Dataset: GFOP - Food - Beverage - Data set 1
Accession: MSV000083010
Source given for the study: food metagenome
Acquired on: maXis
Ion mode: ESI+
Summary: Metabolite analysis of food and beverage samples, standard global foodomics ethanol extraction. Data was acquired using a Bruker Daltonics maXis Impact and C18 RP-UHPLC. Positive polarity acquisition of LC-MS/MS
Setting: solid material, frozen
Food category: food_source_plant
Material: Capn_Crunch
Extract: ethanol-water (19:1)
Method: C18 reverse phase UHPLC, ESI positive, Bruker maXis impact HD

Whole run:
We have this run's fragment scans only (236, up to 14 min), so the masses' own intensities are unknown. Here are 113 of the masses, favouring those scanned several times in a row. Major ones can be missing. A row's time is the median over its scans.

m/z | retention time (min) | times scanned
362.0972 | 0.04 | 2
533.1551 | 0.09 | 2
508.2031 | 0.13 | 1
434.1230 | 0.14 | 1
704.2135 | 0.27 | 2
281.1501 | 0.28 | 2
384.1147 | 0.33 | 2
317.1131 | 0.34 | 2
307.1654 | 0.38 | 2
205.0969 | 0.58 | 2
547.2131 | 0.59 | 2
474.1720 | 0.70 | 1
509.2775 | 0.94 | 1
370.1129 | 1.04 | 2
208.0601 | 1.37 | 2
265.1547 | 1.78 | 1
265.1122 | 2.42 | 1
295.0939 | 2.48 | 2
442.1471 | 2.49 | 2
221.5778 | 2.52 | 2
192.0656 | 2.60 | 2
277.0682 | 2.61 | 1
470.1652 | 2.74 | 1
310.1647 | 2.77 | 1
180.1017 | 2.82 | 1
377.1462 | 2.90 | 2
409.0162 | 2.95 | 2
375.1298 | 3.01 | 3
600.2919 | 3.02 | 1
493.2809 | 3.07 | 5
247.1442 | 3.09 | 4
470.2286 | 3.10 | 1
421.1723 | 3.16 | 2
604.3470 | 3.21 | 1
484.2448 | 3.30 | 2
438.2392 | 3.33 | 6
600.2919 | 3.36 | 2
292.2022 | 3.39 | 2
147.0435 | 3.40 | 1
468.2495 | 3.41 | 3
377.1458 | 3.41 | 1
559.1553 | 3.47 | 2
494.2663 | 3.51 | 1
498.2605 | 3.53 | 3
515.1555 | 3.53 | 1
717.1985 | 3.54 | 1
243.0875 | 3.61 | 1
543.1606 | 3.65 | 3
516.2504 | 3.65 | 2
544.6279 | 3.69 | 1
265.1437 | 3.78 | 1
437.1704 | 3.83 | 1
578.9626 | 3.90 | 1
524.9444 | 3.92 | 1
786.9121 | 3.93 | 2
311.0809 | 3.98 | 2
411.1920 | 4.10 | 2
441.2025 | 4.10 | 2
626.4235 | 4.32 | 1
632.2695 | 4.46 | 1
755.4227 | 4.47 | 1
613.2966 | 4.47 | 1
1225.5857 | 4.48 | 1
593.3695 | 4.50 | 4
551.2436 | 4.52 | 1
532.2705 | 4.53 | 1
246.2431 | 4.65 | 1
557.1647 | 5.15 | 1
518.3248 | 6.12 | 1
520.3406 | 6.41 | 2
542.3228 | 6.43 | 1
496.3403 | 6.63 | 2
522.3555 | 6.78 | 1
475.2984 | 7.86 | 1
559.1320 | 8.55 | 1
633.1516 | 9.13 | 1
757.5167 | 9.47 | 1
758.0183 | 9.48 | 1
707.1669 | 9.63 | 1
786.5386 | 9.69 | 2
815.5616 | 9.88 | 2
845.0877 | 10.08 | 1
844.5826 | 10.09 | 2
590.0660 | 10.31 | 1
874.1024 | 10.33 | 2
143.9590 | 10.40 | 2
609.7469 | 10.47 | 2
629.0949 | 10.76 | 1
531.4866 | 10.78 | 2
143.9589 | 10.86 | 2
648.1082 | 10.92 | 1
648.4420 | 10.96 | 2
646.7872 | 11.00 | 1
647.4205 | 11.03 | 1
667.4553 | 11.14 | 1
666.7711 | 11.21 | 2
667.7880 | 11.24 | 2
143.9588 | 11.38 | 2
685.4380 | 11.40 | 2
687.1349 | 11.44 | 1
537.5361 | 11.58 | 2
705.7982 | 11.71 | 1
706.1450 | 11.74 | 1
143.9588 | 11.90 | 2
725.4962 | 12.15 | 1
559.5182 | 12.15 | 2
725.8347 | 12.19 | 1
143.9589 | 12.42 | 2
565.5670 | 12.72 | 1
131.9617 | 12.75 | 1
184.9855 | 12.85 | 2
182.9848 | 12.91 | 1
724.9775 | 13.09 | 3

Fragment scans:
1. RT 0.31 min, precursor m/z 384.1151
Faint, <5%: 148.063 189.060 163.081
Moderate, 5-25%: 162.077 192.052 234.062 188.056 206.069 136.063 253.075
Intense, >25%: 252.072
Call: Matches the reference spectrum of S-N6-succinyladenosine. Formula C14H17N5O8, ion [M+H]+, structure O=C(O)CC(Nc1ncnc2c1ncn2C1OC(CO)C(O)C1O)C(=O)O. Belongs to Nucleosides, nucleotides, and analogues / Purine nucleosides.
Fragment ions: 162.077 = C7H8N5+ | 192.052 = C9H8N2O3+• | 234.062 = C9H8N5O3+ loss of C5H10O5 | 252.072 = C9H10N5O4+ from *n1cnc2c(NC(CC(=O)O)C(=O)O)ncnc21

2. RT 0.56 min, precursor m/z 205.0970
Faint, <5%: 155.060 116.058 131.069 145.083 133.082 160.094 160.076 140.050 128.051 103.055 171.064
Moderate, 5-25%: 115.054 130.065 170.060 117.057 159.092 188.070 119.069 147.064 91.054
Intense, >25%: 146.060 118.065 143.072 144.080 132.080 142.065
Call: Putatively Tryptophan (C11H12N2O2, [M+H]+): NC(Cc1c[nH]c2ccccc12)C(=O)O. Class: Organoheterocyclic compounds > Indoles and derivatives.
Fragment ions: 91.054 = C7H7+ loss of C4H6N2O2 | 115.054 = C9H7+ loss of C2H6N2O2 | 117.057 = C8H7N+• | 118.065 = C8H8N+ from *c1c[nH]c2ccccc12 | 130.065 = C9H8N+ indolylmethyl (quinolinium) | 132.080 = C9H10N+ from *Cc1c[nH]c2ccccc12 | 142.065 = C10H8N+ loss of CH5NO2 | 143.072 = C10H9N+• | 144.080 = C10H10N+ loss of CH3NO2 | 146.060 = C9H8NO+ loss of C2H5NO | 159.092 = C10H11N2+ tryptophan immonium | 170.060 = C11H8NO+ loss of H2O + NH3 | 188.070 = C11H10NO2+ loss of NH3

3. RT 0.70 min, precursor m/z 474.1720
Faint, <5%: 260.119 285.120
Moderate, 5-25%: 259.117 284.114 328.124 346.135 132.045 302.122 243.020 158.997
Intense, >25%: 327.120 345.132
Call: [M+H]+ of C20H23N7O7, probably Folinic acid, Nc1nc(=O)c2c([nH]1)NCC(CNc1ccc(C(=O)NC(CCC(=O)O)C(=O)O)cc1)N2C=O. Likely class: Carboxylic acids and derivatives.
Fragment ions: 132.045 = C8H6NO+ | 259.117 = C12H19O6+ | 284.114 = C14H14N5O2+ loss of C6H10N2O5 | 302.122 = C13H20NO7+ loss of C7H4N6 | 327.120 = C15H15N6O3+ from *C(=O)c1ccc(NCC2CNc3[nH]c(N)nc(=O)c3N2C=O)cc1
Ranked candidates for C20H23N7O7 [M+H]+: Folinic acid, Nc1nc(=O)c2c([nH]1)NCC(CNc1ccc(C(=O)NC(CCC(=O)O)C(=O)O)cc1)N2C=O: 74% | CN1C(=O)c2nc(N)nc(=O)n2CC1CNc1ccc(C(=O)NC(CCC(=O)O)C(=O)O)cc1: 5% | 10-Formyltetrahydrofolate, Nc1nc2c(c(=O)[nH]1)NC(CN(C=O)c1ccc(C(=O)NC(CCC(=O)O)C(=O)O)cc1)CN2: 3% | none of these: 18%

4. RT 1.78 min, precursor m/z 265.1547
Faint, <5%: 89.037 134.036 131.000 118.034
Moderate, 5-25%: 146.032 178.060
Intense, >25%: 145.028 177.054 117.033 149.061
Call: Level 2: Feruloylputrescine | C14H20N2O3 | [M+H]+ | COc1cc(C=CC(=O)NCCCCN)ccc1O. (Phenylpropanoids and polyketides > Cinnamic acids and derivatives).
Fragment ions: 117.033 = C8H5O+ loss of C6H16N2O2 | 145.028 = C9H5O2+ | 177.054 = C10H9O3+ feruloyl acylium

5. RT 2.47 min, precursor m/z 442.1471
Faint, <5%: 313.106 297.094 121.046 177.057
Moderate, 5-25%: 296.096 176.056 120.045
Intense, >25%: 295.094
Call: Level 2: folic acid | C19H19N7O6 | [M+H]+ | c1(CNc2ccc(C(=O)NC(CCC(=O)O)C(=O)O)cc2)cnc2[nH]c(N)nc(=O)c2n1. Compound class: Organic acids and derivatives > Carboxylic acids and derivatives.
Fragment ions: 176.056 = C7H6N5O+ from *Cc1cnc2[nH]c(N)nc(=O)c2n1 | 295.094 = C14H11N6O2+ from *C(=O)c1ccc(NCc2cnc3[nH]c(N)nc(=O)c3n2)cc1 | 297.094 = C10H13N6O5+ loss of C9H7NO

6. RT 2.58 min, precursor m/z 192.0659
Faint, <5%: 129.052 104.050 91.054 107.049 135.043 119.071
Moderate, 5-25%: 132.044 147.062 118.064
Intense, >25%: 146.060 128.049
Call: [M+H]+, C10H9NO3, OC(=O)CC1C(O)=Nc2ccccc21, (2-oxo-2,3-dihydro-1H-indol-3-yl)acetic acid [level 2]. Belongs to Indoles and derivatives.
Fragment ions: 91.054 = C7H7+ benzyl/tropylium | 104.050 = C7H6N+ loss of C3H4O3 | 118.064 = C8H8N+ loss of C2H2O3 | 128.049 = C9H6N+ loss of CH2O2 + H2O | 132.044 = C8H6NO+ from *C1C(O)=Nc2ccccc21 | 146.060 = C9H8NO+ loss of CH2O2

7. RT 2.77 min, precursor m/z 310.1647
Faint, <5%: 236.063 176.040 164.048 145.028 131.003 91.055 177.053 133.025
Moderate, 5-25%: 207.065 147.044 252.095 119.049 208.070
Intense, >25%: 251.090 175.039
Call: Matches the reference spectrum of Sinapine. Formula C16H24NO5, ion [M]+, structure COc1cc(C=CC(=O)OCC[N+](C)(C)C)cc(OC)c1O. Belongs to Phenylpropanoids and polyketides / Cinnamic acids and derivatives.
Fragment ions: 119.049 = C8H7O+ loss of C8H17NO4 | 147.044 = C9H7O2+ coumaroyl acylium | 207.065 = C11H11O4+ from *C(=O)C=Cc1cc(OC)c(O)c(OC)c1 | 251.090 = C13H15O5+ from *CCOC(=O)C=Cc1cc(OC)c(O)c(OC)c1

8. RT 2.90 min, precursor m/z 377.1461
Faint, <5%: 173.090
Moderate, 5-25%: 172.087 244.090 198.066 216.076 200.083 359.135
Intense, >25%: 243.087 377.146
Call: [M+H]+ of Riboflavin (C17H20N4O6); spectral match. Cc1cc2nc3c(=O)[nH]c(=O)nc-3n(CC(O)C(O)C(O)CO)c2cc1C. Compound class: Organoheterocyclic compounds > Pteridines and derivatives.
Fragment ions: 172.087 = C10H10N3+ | 198.066 = C11H8N3O+ loss of C6H13NO5 | 243.087 = C12H11N4O2+ from *n1c2nc(=O)[nH]c(=O)c-2nc2cc(C)c(C)cc21 | 359.135 = C17H19N4O5+ loss of H2O | 377.146 = C17H21N4O6+ (precursor)

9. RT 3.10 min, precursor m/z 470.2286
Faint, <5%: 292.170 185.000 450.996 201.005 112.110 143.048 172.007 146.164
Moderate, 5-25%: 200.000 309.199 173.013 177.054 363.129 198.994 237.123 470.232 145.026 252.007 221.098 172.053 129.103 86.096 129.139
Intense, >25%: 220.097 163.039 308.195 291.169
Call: C25H31N3O6, [M+H]+: Di-caffeoyl-spermidine or an isomer (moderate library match). O=C(C=Cc1ccc(O)c(O)c1)NCCCCNCCCNC(=O)C=Cc1ccc(O)c(O)c1.
Fragment ions: 129.139 = C7H17N2+ | 163.039 = C9H7O3+ | 220.097 = C12H14NO3+ | 291.169 = C16H23N2O3+ loss of C9H9NO3 | 308.195 = C16H26N3O3+ loss of C9H6O3 | 470.232 = C25H32N3O6+ (precursor)

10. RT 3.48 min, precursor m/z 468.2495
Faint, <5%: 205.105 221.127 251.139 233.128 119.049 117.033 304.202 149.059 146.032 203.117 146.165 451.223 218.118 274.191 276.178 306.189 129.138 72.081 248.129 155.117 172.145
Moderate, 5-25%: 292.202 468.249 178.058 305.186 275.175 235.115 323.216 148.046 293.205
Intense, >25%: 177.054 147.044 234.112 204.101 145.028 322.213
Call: Tentatively COc1cc(C=CC(=O)NCCCCN(CCCN)C(=O)C=Cc2ccc(O)cc2)ccc1O or a related isomer (C26H33N3O5, [M+H]+). Likely class: Cinnamic acids and derivatives.
Fragment ions: 145.028 = C9H5O2+ | 147.044 = C9H7O2+ | 177.054 = C10H9O3+ | 204.101 = C12H14NO2+ | 221.127 = C12H17N2O2+ | 234.112 = C13H16NO3+ | 275.175 = C16H23N2O2+ loss of C10H11NO3 | 292.202 = C16H26N3O2+ loss of C10H8O3 | 305.186 = C17H25N2O3+ loss of C9H9NO2 | 322.213 = C17H28N3O3+ loss of C9H6O2 | 468.249 = C26H34N3O5+ (precursor)
Ranked candidates for C26H33N3O5 [M+H]+: COc1cc(C=CC(=O)NCCCCN(CCCN)C(=O)C=Cc2ccc(O)cc2)ccc1O: 12% | COc1cc(C=CC(=O)NCCCCNCCCNC(=O)C=Cc2ccc(O)cc2)ccc1O: 11% | COc1cc(C=CC(=O)N(CCCCN)CCCNC(=O)C=Cc2ccc(O)cc2)ccc1O: 10% | COc1cc(C=CC(=O)NCCCNCCCCNC(=O)C=Cc2ccc(O)cc2)ccc1O: 5% | none of these: 62%

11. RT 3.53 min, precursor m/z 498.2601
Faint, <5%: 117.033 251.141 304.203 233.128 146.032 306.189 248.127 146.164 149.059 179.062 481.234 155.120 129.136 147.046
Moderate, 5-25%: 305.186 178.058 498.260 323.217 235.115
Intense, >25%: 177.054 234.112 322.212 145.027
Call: [M+H]+, C27H35N3O6, COc1cc(C=CC(=O)NCCCCNCCCNC(=O)C=Cc2ccc(O)c(OC)c2)ccc1O, Di-feruloyl-spermidine [level 2]. Compound class: Phenols.
Fragment ions: 145.027 = C9H5O2+ | 146.164 = C7H20N3+ | 177.054 = C10H9O3+ feruloyl acylium | 234.112 = C13H16NO3+ from *CCCNC(=O)C=Cc1ccc(O)c(OC)c1 | 305.186 = C17H25N2O3+ loss of C10H11NO3 | 322.212 = C17H28N3O3+ loss of C10H8O3 | 498.260 = C27H36N3O6+ (precursor)

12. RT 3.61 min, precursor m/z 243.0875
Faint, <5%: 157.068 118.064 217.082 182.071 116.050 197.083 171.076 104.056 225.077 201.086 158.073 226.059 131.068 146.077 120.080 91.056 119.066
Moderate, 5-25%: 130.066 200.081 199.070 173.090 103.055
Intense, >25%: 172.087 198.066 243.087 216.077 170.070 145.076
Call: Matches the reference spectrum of lumichrome. Formula C12H10N4O2, ion [M+H]+, structure Cc1cc2nc3[nH]c(=O)[nH]c(=O)c3nc2cc1C. (Organoheterocyclic compounds / Pteridines and derivatives).
Fragment ions: 103.055 = C8H7+ loss of C4H4N4O2 | 118.064 = C8H8N+ loss of C4H3N3O2 | 130.066 = C9H8N+ loss of C3H3N3O2 | 145.076 = C9H9N2+ loss of C3H2N2O2 | 170.070 = C10H8N3+ loss of C2H3NO2 | 172.087 = C10H10N3+ loss of C2HNO2 | 182.071 = C11H8N3+ loss of CH3NO2 | 198.066 = C11H8N3O+ loss of CH3NO | 200.081 = C11H10N3O+ loss of HNCO | 216.077 = C11H10N3O2+ loss of HCN | 243.087 = C12H11N4O2+ (precursor)

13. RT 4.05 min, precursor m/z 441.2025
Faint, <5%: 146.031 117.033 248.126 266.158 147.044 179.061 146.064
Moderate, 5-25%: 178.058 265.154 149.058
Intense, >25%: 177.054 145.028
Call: Neutral formula C24H28N2O6 ([M+H]+); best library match Diferuloyl putrescine, SMILES COc1cc(C=CC(=O)NCCCCNC(=O)C=Cc2ccc(O)c(OC)c2)ccc1O. (Benzenoids > Phenols).
Fragment ions: 117.033 = C8H5O+ | 145.028 = C9H5O2+ | 177.054 = C10H9O3+ feruloyl acylium | 265.154 = C14H21N2O3+ from *NCCCCNC(=O)C=Cc1ccc(O)c(OC)c1

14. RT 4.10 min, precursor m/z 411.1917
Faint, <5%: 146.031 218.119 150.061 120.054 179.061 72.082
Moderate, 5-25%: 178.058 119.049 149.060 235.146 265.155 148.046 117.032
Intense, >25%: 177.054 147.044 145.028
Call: [M+H]+ of C23H26N2O5, probably COc1cc(C=CC(=O)NCCCCNC(=O)C=Cc2ccc(O)cc2)ccc1O. Likely class: Cinnamic acids and derivatives.
Fragment ions: 119.049 = C8H7O+ from *C=Cc1ccc(O)cc1 | 145.028 = C9H5O2+ | 147.044 = C9H7O2+ coumaroyl acylium | 149.060 = C9H9O2+ | 177.054 = C10H9O3+ feruloyl acylium | 265.155 = C14H21N2O3+ loss of C9H6O2
Ranked candidates for C23H26N2O5 [M+H]+: COc1cc(C=CC(=O)NCCCCNC(=O)C=Cc2ccc(O)cc2)ccc1O: 73% | Coumaroyl feruloylputrescine, COc1cc(C=CC(=O)N(CCCCN)C(=O)C=Cc2ccc(O)cc2)ccc1O: 4% | none of these: 23%

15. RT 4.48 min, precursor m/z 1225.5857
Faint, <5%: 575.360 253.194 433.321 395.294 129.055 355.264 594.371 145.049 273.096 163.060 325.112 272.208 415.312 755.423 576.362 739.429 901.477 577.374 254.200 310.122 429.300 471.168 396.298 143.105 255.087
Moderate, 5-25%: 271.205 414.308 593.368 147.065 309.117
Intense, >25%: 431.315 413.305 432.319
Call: Level 2: C57H92O28 | [M+H]+ | C1(C)OC(OC2C(CO)OC(OC3CCC4(C)C(=CCC5C4CCC4(C)C5CC5OC6(CCC(C)(COC7OC(CO)C(O)C(O)C7O)O6)C(C)C54)C3)C(OC3OC(CO)C(O)C(OC4OC(CO)C(O)C(O)C4O)C3O)C2O)C(O)C(O)C1O No standard was run, so an isomer is possible. (Lipids and lipid-like molecules / Steroids and steroid derivatives).
Fragment ions: 129.055 = C6H9O3+ | 145.049 = C6H9O4+ | 147.065 = C6H11O4+ | 163.060 = C6H11O5+ | 253.194 = C19H25+ | 271.205 = C19H27O+ | 273.096 = C12H17O7+ | 309.117 = C12H21O9+ | 325.112 = C12H21O10+ | 355.264 = C24H35O2+ | 395.294 = C27H39O2+ | 413.305 = C27H41O3+ | 429.300 = C27H41O4+ | 431.315 = C27H43O4+ | 471.168 = C18H31O14+ | 739.429 = C32H67O18+

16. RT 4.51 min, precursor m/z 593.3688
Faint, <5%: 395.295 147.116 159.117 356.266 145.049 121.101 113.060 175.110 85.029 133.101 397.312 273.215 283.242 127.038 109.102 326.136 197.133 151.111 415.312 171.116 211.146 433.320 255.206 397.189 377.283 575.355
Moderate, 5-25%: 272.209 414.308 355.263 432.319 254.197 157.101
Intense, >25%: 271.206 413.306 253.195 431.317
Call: Tentatively CC1C2C(CC3C4CC=C5CC(O)CCC5(C)C4CCC32C)OC12CCC(C)(COC1OC(CO)C(O)C(O)C1O)O2 or a related isomer (C33H52O9, [M+H]+). Likely class: Steroids and steroid derivatives.
Fragment ions: 157.101 = C12H13+ | 253.195 = C19H25+ | 271.206 = C19H27O+ | 355.263 = C24H35O2+ | 395.295 = C27H39O2+ loss of C6H14O7 | 431.317 = C27H43O4+ loss of C6H10O5

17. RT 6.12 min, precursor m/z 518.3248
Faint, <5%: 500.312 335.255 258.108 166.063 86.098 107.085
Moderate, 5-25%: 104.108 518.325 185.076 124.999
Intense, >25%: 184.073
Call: Fragments are those of a lysophosphatidylcholine. Mass fits LPC 18:3, C26H48NO7P, as [M+H]+.
Fragment ions: 104.108 = C5H14NO+ | 124.999 = C2H6O4P+ | 184.073 = C5H15NO4P+ | 500.312 = C26H47NO6P+ loss of H2O | 518.325 = C26H49NO7P+ (precursor)

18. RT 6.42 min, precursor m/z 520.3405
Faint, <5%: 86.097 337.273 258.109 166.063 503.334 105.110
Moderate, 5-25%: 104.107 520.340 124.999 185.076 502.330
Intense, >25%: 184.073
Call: Fragments are those of a lysophosphatidylcholine. Mass fits LPC 18:2, C26H50NO7P, as [M+H]+.
Fragment ions: 86.097 = C5H12N+ | 104.107 = C5H14NO+ | 124.999 = C2H6O4P+ | 184.073 = C5H15NO4P+ | 502.330 = C26H49NO6P+ loss of H2O | 520.340 = C26H51NO7P+ (precursor)

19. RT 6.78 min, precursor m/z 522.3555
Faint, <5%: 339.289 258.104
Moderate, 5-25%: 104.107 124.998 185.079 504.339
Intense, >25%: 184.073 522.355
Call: Fragments are those of a lysophosphatidylcholine. Mass fits LPC 18:1, C26H52NO7P, as [M+H]+.
Fragment ions: 104.107 = C5H14NO+ | 184.073 = C5H15NO4P+ | 339.289 = C21H39O3+ loss of C5H14NO4P | 522.355 = C26H53NO7P+ (precursor)

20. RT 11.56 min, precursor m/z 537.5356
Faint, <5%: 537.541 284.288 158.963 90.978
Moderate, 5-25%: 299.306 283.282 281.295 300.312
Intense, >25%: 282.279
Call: Tentatively N-[2-(hexadecanoylamino)ethyl]hexadecanamide, CCCCCCCCCCCCCCCC(=O)NCCNC(=O)CCCCCCCCCCCCCCC or a related isomer (C34H68N2O2, [M+H]+). Likely class: Fatty Acyls.
Fragment ions: 281.295 = C18H37N2+ | 282.279 = C18H36NO+ | 299.306 = C18H39N2O+ | 537.541 = C34H69N2O2+ (precursor)

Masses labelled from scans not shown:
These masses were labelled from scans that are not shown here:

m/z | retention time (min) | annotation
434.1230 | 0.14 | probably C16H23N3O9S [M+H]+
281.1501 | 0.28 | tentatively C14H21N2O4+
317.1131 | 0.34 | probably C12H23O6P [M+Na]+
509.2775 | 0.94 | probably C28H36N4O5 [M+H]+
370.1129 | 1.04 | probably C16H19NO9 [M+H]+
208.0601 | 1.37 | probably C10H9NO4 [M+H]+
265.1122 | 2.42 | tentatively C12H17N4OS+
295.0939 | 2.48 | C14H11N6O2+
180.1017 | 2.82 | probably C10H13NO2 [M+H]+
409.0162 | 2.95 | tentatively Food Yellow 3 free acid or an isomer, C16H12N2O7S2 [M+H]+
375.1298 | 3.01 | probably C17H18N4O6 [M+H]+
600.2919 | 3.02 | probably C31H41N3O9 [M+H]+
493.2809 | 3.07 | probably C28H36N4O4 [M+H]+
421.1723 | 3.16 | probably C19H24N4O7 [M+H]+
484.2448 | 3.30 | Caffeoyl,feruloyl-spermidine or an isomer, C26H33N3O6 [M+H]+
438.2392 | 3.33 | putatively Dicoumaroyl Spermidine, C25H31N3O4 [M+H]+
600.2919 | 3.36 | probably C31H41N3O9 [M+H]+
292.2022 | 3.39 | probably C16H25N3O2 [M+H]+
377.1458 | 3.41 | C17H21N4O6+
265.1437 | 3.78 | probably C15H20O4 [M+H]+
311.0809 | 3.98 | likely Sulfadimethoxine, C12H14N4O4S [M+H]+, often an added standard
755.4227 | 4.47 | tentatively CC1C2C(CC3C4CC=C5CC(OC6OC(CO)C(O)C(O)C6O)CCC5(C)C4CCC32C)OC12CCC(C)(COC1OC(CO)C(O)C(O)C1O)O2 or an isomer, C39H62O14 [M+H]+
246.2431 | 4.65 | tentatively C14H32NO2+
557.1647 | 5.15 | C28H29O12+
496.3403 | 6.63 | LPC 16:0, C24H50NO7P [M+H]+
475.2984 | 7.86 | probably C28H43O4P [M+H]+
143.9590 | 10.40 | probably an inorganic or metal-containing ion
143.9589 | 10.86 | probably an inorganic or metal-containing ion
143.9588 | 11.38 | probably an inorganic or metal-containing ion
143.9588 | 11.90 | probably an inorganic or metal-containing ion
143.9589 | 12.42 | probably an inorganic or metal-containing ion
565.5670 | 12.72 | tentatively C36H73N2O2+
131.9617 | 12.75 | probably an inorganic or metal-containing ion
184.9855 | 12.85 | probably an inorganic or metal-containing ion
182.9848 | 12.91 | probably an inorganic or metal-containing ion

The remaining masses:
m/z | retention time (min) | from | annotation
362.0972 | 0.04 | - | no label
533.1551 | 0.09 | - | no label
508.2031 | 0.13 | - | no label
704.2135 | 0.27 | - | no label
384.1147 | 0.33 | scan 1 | putatively S-N6-succinyladenosine, C14H17N5O8 [M+H]+
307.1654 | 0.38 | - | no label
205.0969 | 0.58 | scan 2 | putatively Tryptophan, C11H12N2O2 [M+H]+
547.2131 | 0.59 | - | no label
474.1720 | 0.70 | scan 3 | likely Folinic acid, C20H23N7O7 [M+H]+
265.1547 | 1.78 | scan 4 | putatively Feruloylputrescine, C14H20N2O3 [M+H]+
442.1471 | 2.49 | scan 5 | putatively folic acid, C19H19N7O6 [M+H]+
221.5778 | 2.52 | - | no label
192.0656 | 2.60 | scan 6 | putatively (2-oxo-2,3-dihydro-1H-indol-3-yl)acetic acid, C10H9NO3 [M+H]+
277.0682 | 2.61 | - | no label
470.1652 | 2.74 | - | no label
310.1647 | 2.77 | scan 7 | putatively Sinapine, C16H24NO5 [M]+
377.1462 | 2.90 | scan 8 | putatively Riboflavin, C17H20N4O6 [M+H]+
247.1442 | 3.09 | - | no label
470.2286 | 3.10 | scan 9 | tentatively Di-caffeoyl-spermidine or an isomer, C25H31N3O6 [M+H]+
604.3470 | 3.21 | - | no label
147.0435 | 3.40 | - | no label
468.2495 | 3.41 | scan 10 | tentatively COc1cc(C=CC(=O)NCCCCN(CCCN)C(=O)C=Cc2ccc(O)cc2)ccc1O or an isomer, C26H33N3O5 [M+H]+
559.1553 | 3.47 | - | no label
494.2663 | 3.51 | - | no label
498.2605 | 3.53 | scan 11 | putatively Di-feruloyl-spermidine, C27H35N3O6 [M+H]+
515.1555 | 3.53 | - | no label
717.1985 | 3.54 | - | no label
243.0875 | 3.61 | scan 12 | putatively lumichrome, C12H10N4O2 [M+H]+
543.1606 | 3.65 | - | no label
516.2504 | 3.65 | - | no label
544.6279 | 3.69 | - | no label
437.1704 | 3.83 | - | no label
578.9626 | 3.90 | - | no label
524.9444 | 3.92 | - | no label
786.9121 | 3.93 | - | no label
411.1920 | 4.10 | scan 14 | likely COc1cc(C=CC(=O)NCCCCNC(=O)C=Cc2ccc(O)cc2)ccc1O, C23H26N2O5 [M+H]+
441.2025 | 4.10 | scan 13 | putatively Diferuloyl putrescine, C24H28N2O6 [M+H]+
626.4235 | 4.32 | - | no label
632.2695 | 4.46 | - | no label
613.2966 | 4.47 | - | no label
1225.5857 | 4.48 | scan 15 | putatively CC1OC(OC2C(CO)OC(OC3CCC4(C)C(=CCC5C4CCC4(C)C5CC5OC6(CCC(C)(COC7OC(CO)C(O)C(O)C7O)O6)C(C)C54)C3)C(OC3OC(CO)C(O)C(OC4OC(CO)C(O)C(O)C4O)C3O)C2O)C(O)C(O)C1O or an isomer, C57H92O28 [M+H]+
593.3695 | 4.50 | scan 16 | tentatively CC1C2C(CC3C4CC=C5CC(O)CCC5(C)C4CCC32C)OC12CCC(C)(COC1OC(CO)C(O)C(O)C1O)O2 or an isomer, C33H52O9 [M+H]+
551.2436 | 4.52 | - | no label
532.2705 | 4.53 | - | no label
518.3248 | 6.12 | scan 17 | LPC 18:3, C26H48NO7P [M+H]+
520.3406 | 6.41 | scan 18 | LPC 18:2, C26H50NO7P [M+H]+
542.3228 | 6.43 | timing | probably [M+Na]+ of the molecule that gives 520.3406 (LPC 18:2)
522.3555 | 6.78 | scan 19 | LPC 18:1, C26H52NO7P [M+H]+
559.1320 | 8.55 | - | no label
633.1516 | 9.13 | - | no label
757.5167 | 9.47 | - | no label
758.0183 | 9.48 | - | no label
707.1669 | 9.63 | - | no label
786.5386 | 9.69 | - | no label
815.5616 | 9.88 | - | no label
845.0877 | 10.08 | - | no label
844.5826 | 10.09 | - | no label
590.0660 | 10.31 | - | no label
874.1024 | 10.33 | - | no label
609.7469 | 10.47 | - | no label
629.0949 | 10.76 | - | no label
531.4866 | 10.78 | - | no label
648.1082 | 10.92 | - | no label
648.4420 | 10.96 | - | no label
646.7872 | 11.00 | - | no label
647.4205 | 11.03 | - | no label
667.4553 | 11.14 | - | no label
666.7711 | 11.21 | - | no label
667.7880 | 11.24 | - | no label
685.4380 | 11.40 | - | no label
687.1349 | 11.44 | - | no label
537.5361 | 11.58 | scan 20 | tentatively N-[2-(hexadecanoylamino)ethyl]hexadecanamide or an isomer, C34H68N2O2 [M+H]+, usually a lab contaminant
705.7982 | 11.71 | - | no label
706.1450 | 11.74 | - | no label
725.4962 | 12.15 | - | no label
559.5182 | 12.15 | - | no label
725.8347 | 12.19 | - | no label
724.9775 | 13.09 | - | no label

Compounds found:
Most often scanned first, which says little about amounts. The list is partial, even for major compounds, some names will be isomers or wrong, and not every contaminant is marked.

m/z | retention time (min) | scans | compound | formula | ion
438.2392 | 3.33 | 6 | putatively Dicoumaroyl Spermidine | C25H31N3O4 | [M+H]+
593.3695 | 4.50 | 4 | tentatively CC1C2C(CC3C4CC=C5CC(O)CCC5(C)C4CCC32C)OC12CCC(C)(COC1OC(CO)C(O)C(O)C1O)O2 or an isomer | C33H52O9 | [M+H]+
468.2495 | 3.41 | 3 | tentatively COc1cc(C=CC(=O)NCCCCN(CCCN)C(=O)C=Cc2ccc(O)cc2)ccc1O or an isomer | C26H33N3O5 | [M+H]+
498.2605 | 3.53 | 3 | putatively Di-feruloyl-spermidine | C27H35N3O6 | [M+H]+
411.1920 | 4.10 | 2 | likely COc1cc(C=CC(=O)NCCCCNC(=O)C=Cc2ccc(O)cc2)ccc1O | C23H26N2O5 | [M+H]+
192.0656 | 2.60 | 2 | putatively (2-oxo-2,3-dihydro-1H-indol-3-yl)acetic acid | C10H9NO3 | [M+H]+
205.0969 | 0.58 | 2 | putatively Tryptophan | C11H12N2O2 | [M+H]+
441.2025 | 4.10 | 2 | putatively Diferuloyl putrescine | C24H28N2O6 | [M+H]+
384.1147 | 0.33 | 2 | putatively S-N6-succinyladenosine | C14H17N5O8 | [M+H]+
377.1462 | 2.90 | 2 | putatively Riboflavin | C17H20N4O6 | [M+H]+
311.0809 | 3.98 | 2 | likely Sulfadimethoxine, often an added standard | C12H14N4O4S | [M+H]+
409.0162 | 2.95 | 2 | tentatively Food Yellow 3 free acid or an isomer | C16H12N2O7S2 | [M+H]+
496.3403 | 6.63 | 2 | LPC 16:0 | C24H50NO7P | [M+H]+
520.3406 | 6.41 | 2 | LPC 18:2 | C26H50NO7P | [M+H]+
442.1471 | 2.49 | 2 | putatively folic acid | C19H19N7O6 | [M+H]+
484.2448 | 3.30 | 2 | Caffeoyl,feruloyl-spermidine or an isomer | C26H33N3O6 | [M+H]+
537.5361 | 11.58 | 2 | tentatively N-[2-(hexadecanoylamino)ethyl]hexadecanamide or an isomer, usually a lab contaminant | C34H68N2O2 | [M+H]+
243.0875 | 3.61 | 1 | putatively lumichrome | C12H10N4O2 | [M+H]+
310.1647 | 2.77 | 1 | putatively Sinapine | C16H24NO5 | [M]+
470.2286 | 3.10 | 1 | tentatively Di-caffeoyl-spermidine or an isomer | C25H31N3O6 | [M+H]+
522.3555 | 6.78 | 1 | LPC 18:1 | C26H52NO7P | [M+H]+
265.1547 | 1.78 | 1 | putatively Feruloylputrescine | C14H20N2O3 | [M+H]+
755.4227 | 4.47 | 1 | tentatively CC1C2C(CC3C4CC=C5CC(OC6OC(CO)C(O)C(O)C6O)CCC5(C)C4CCC32C)OC12CCC(C)(COC1OC(CO)C(O)C(O)C1O)O2 or an isomer | C39H62O14 | [M+H]+
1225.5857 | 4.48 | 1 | putatively CC1OC(OC2C(CO)OC(OC3CCC4(C)C(=CCC5C4CCC4(C)C5CC5OC6(CCC(C)(COC7OC(CO)C(O)C(O)C7O)O6)C(C)C54)C3)C(OC3OC(CO)C(O)C(OC4OC(CO)C(O)C(O)C4O)C3O)C2O)C(O)C(O)C1O or an isomer | C57H92O28 | [M+H]+
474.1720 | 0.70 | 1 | likely Folinic acid | C20H23N7O7 | [M+H]+
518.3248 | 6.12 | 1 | LPC 18:3 | C26H48NO7P | [M+H]+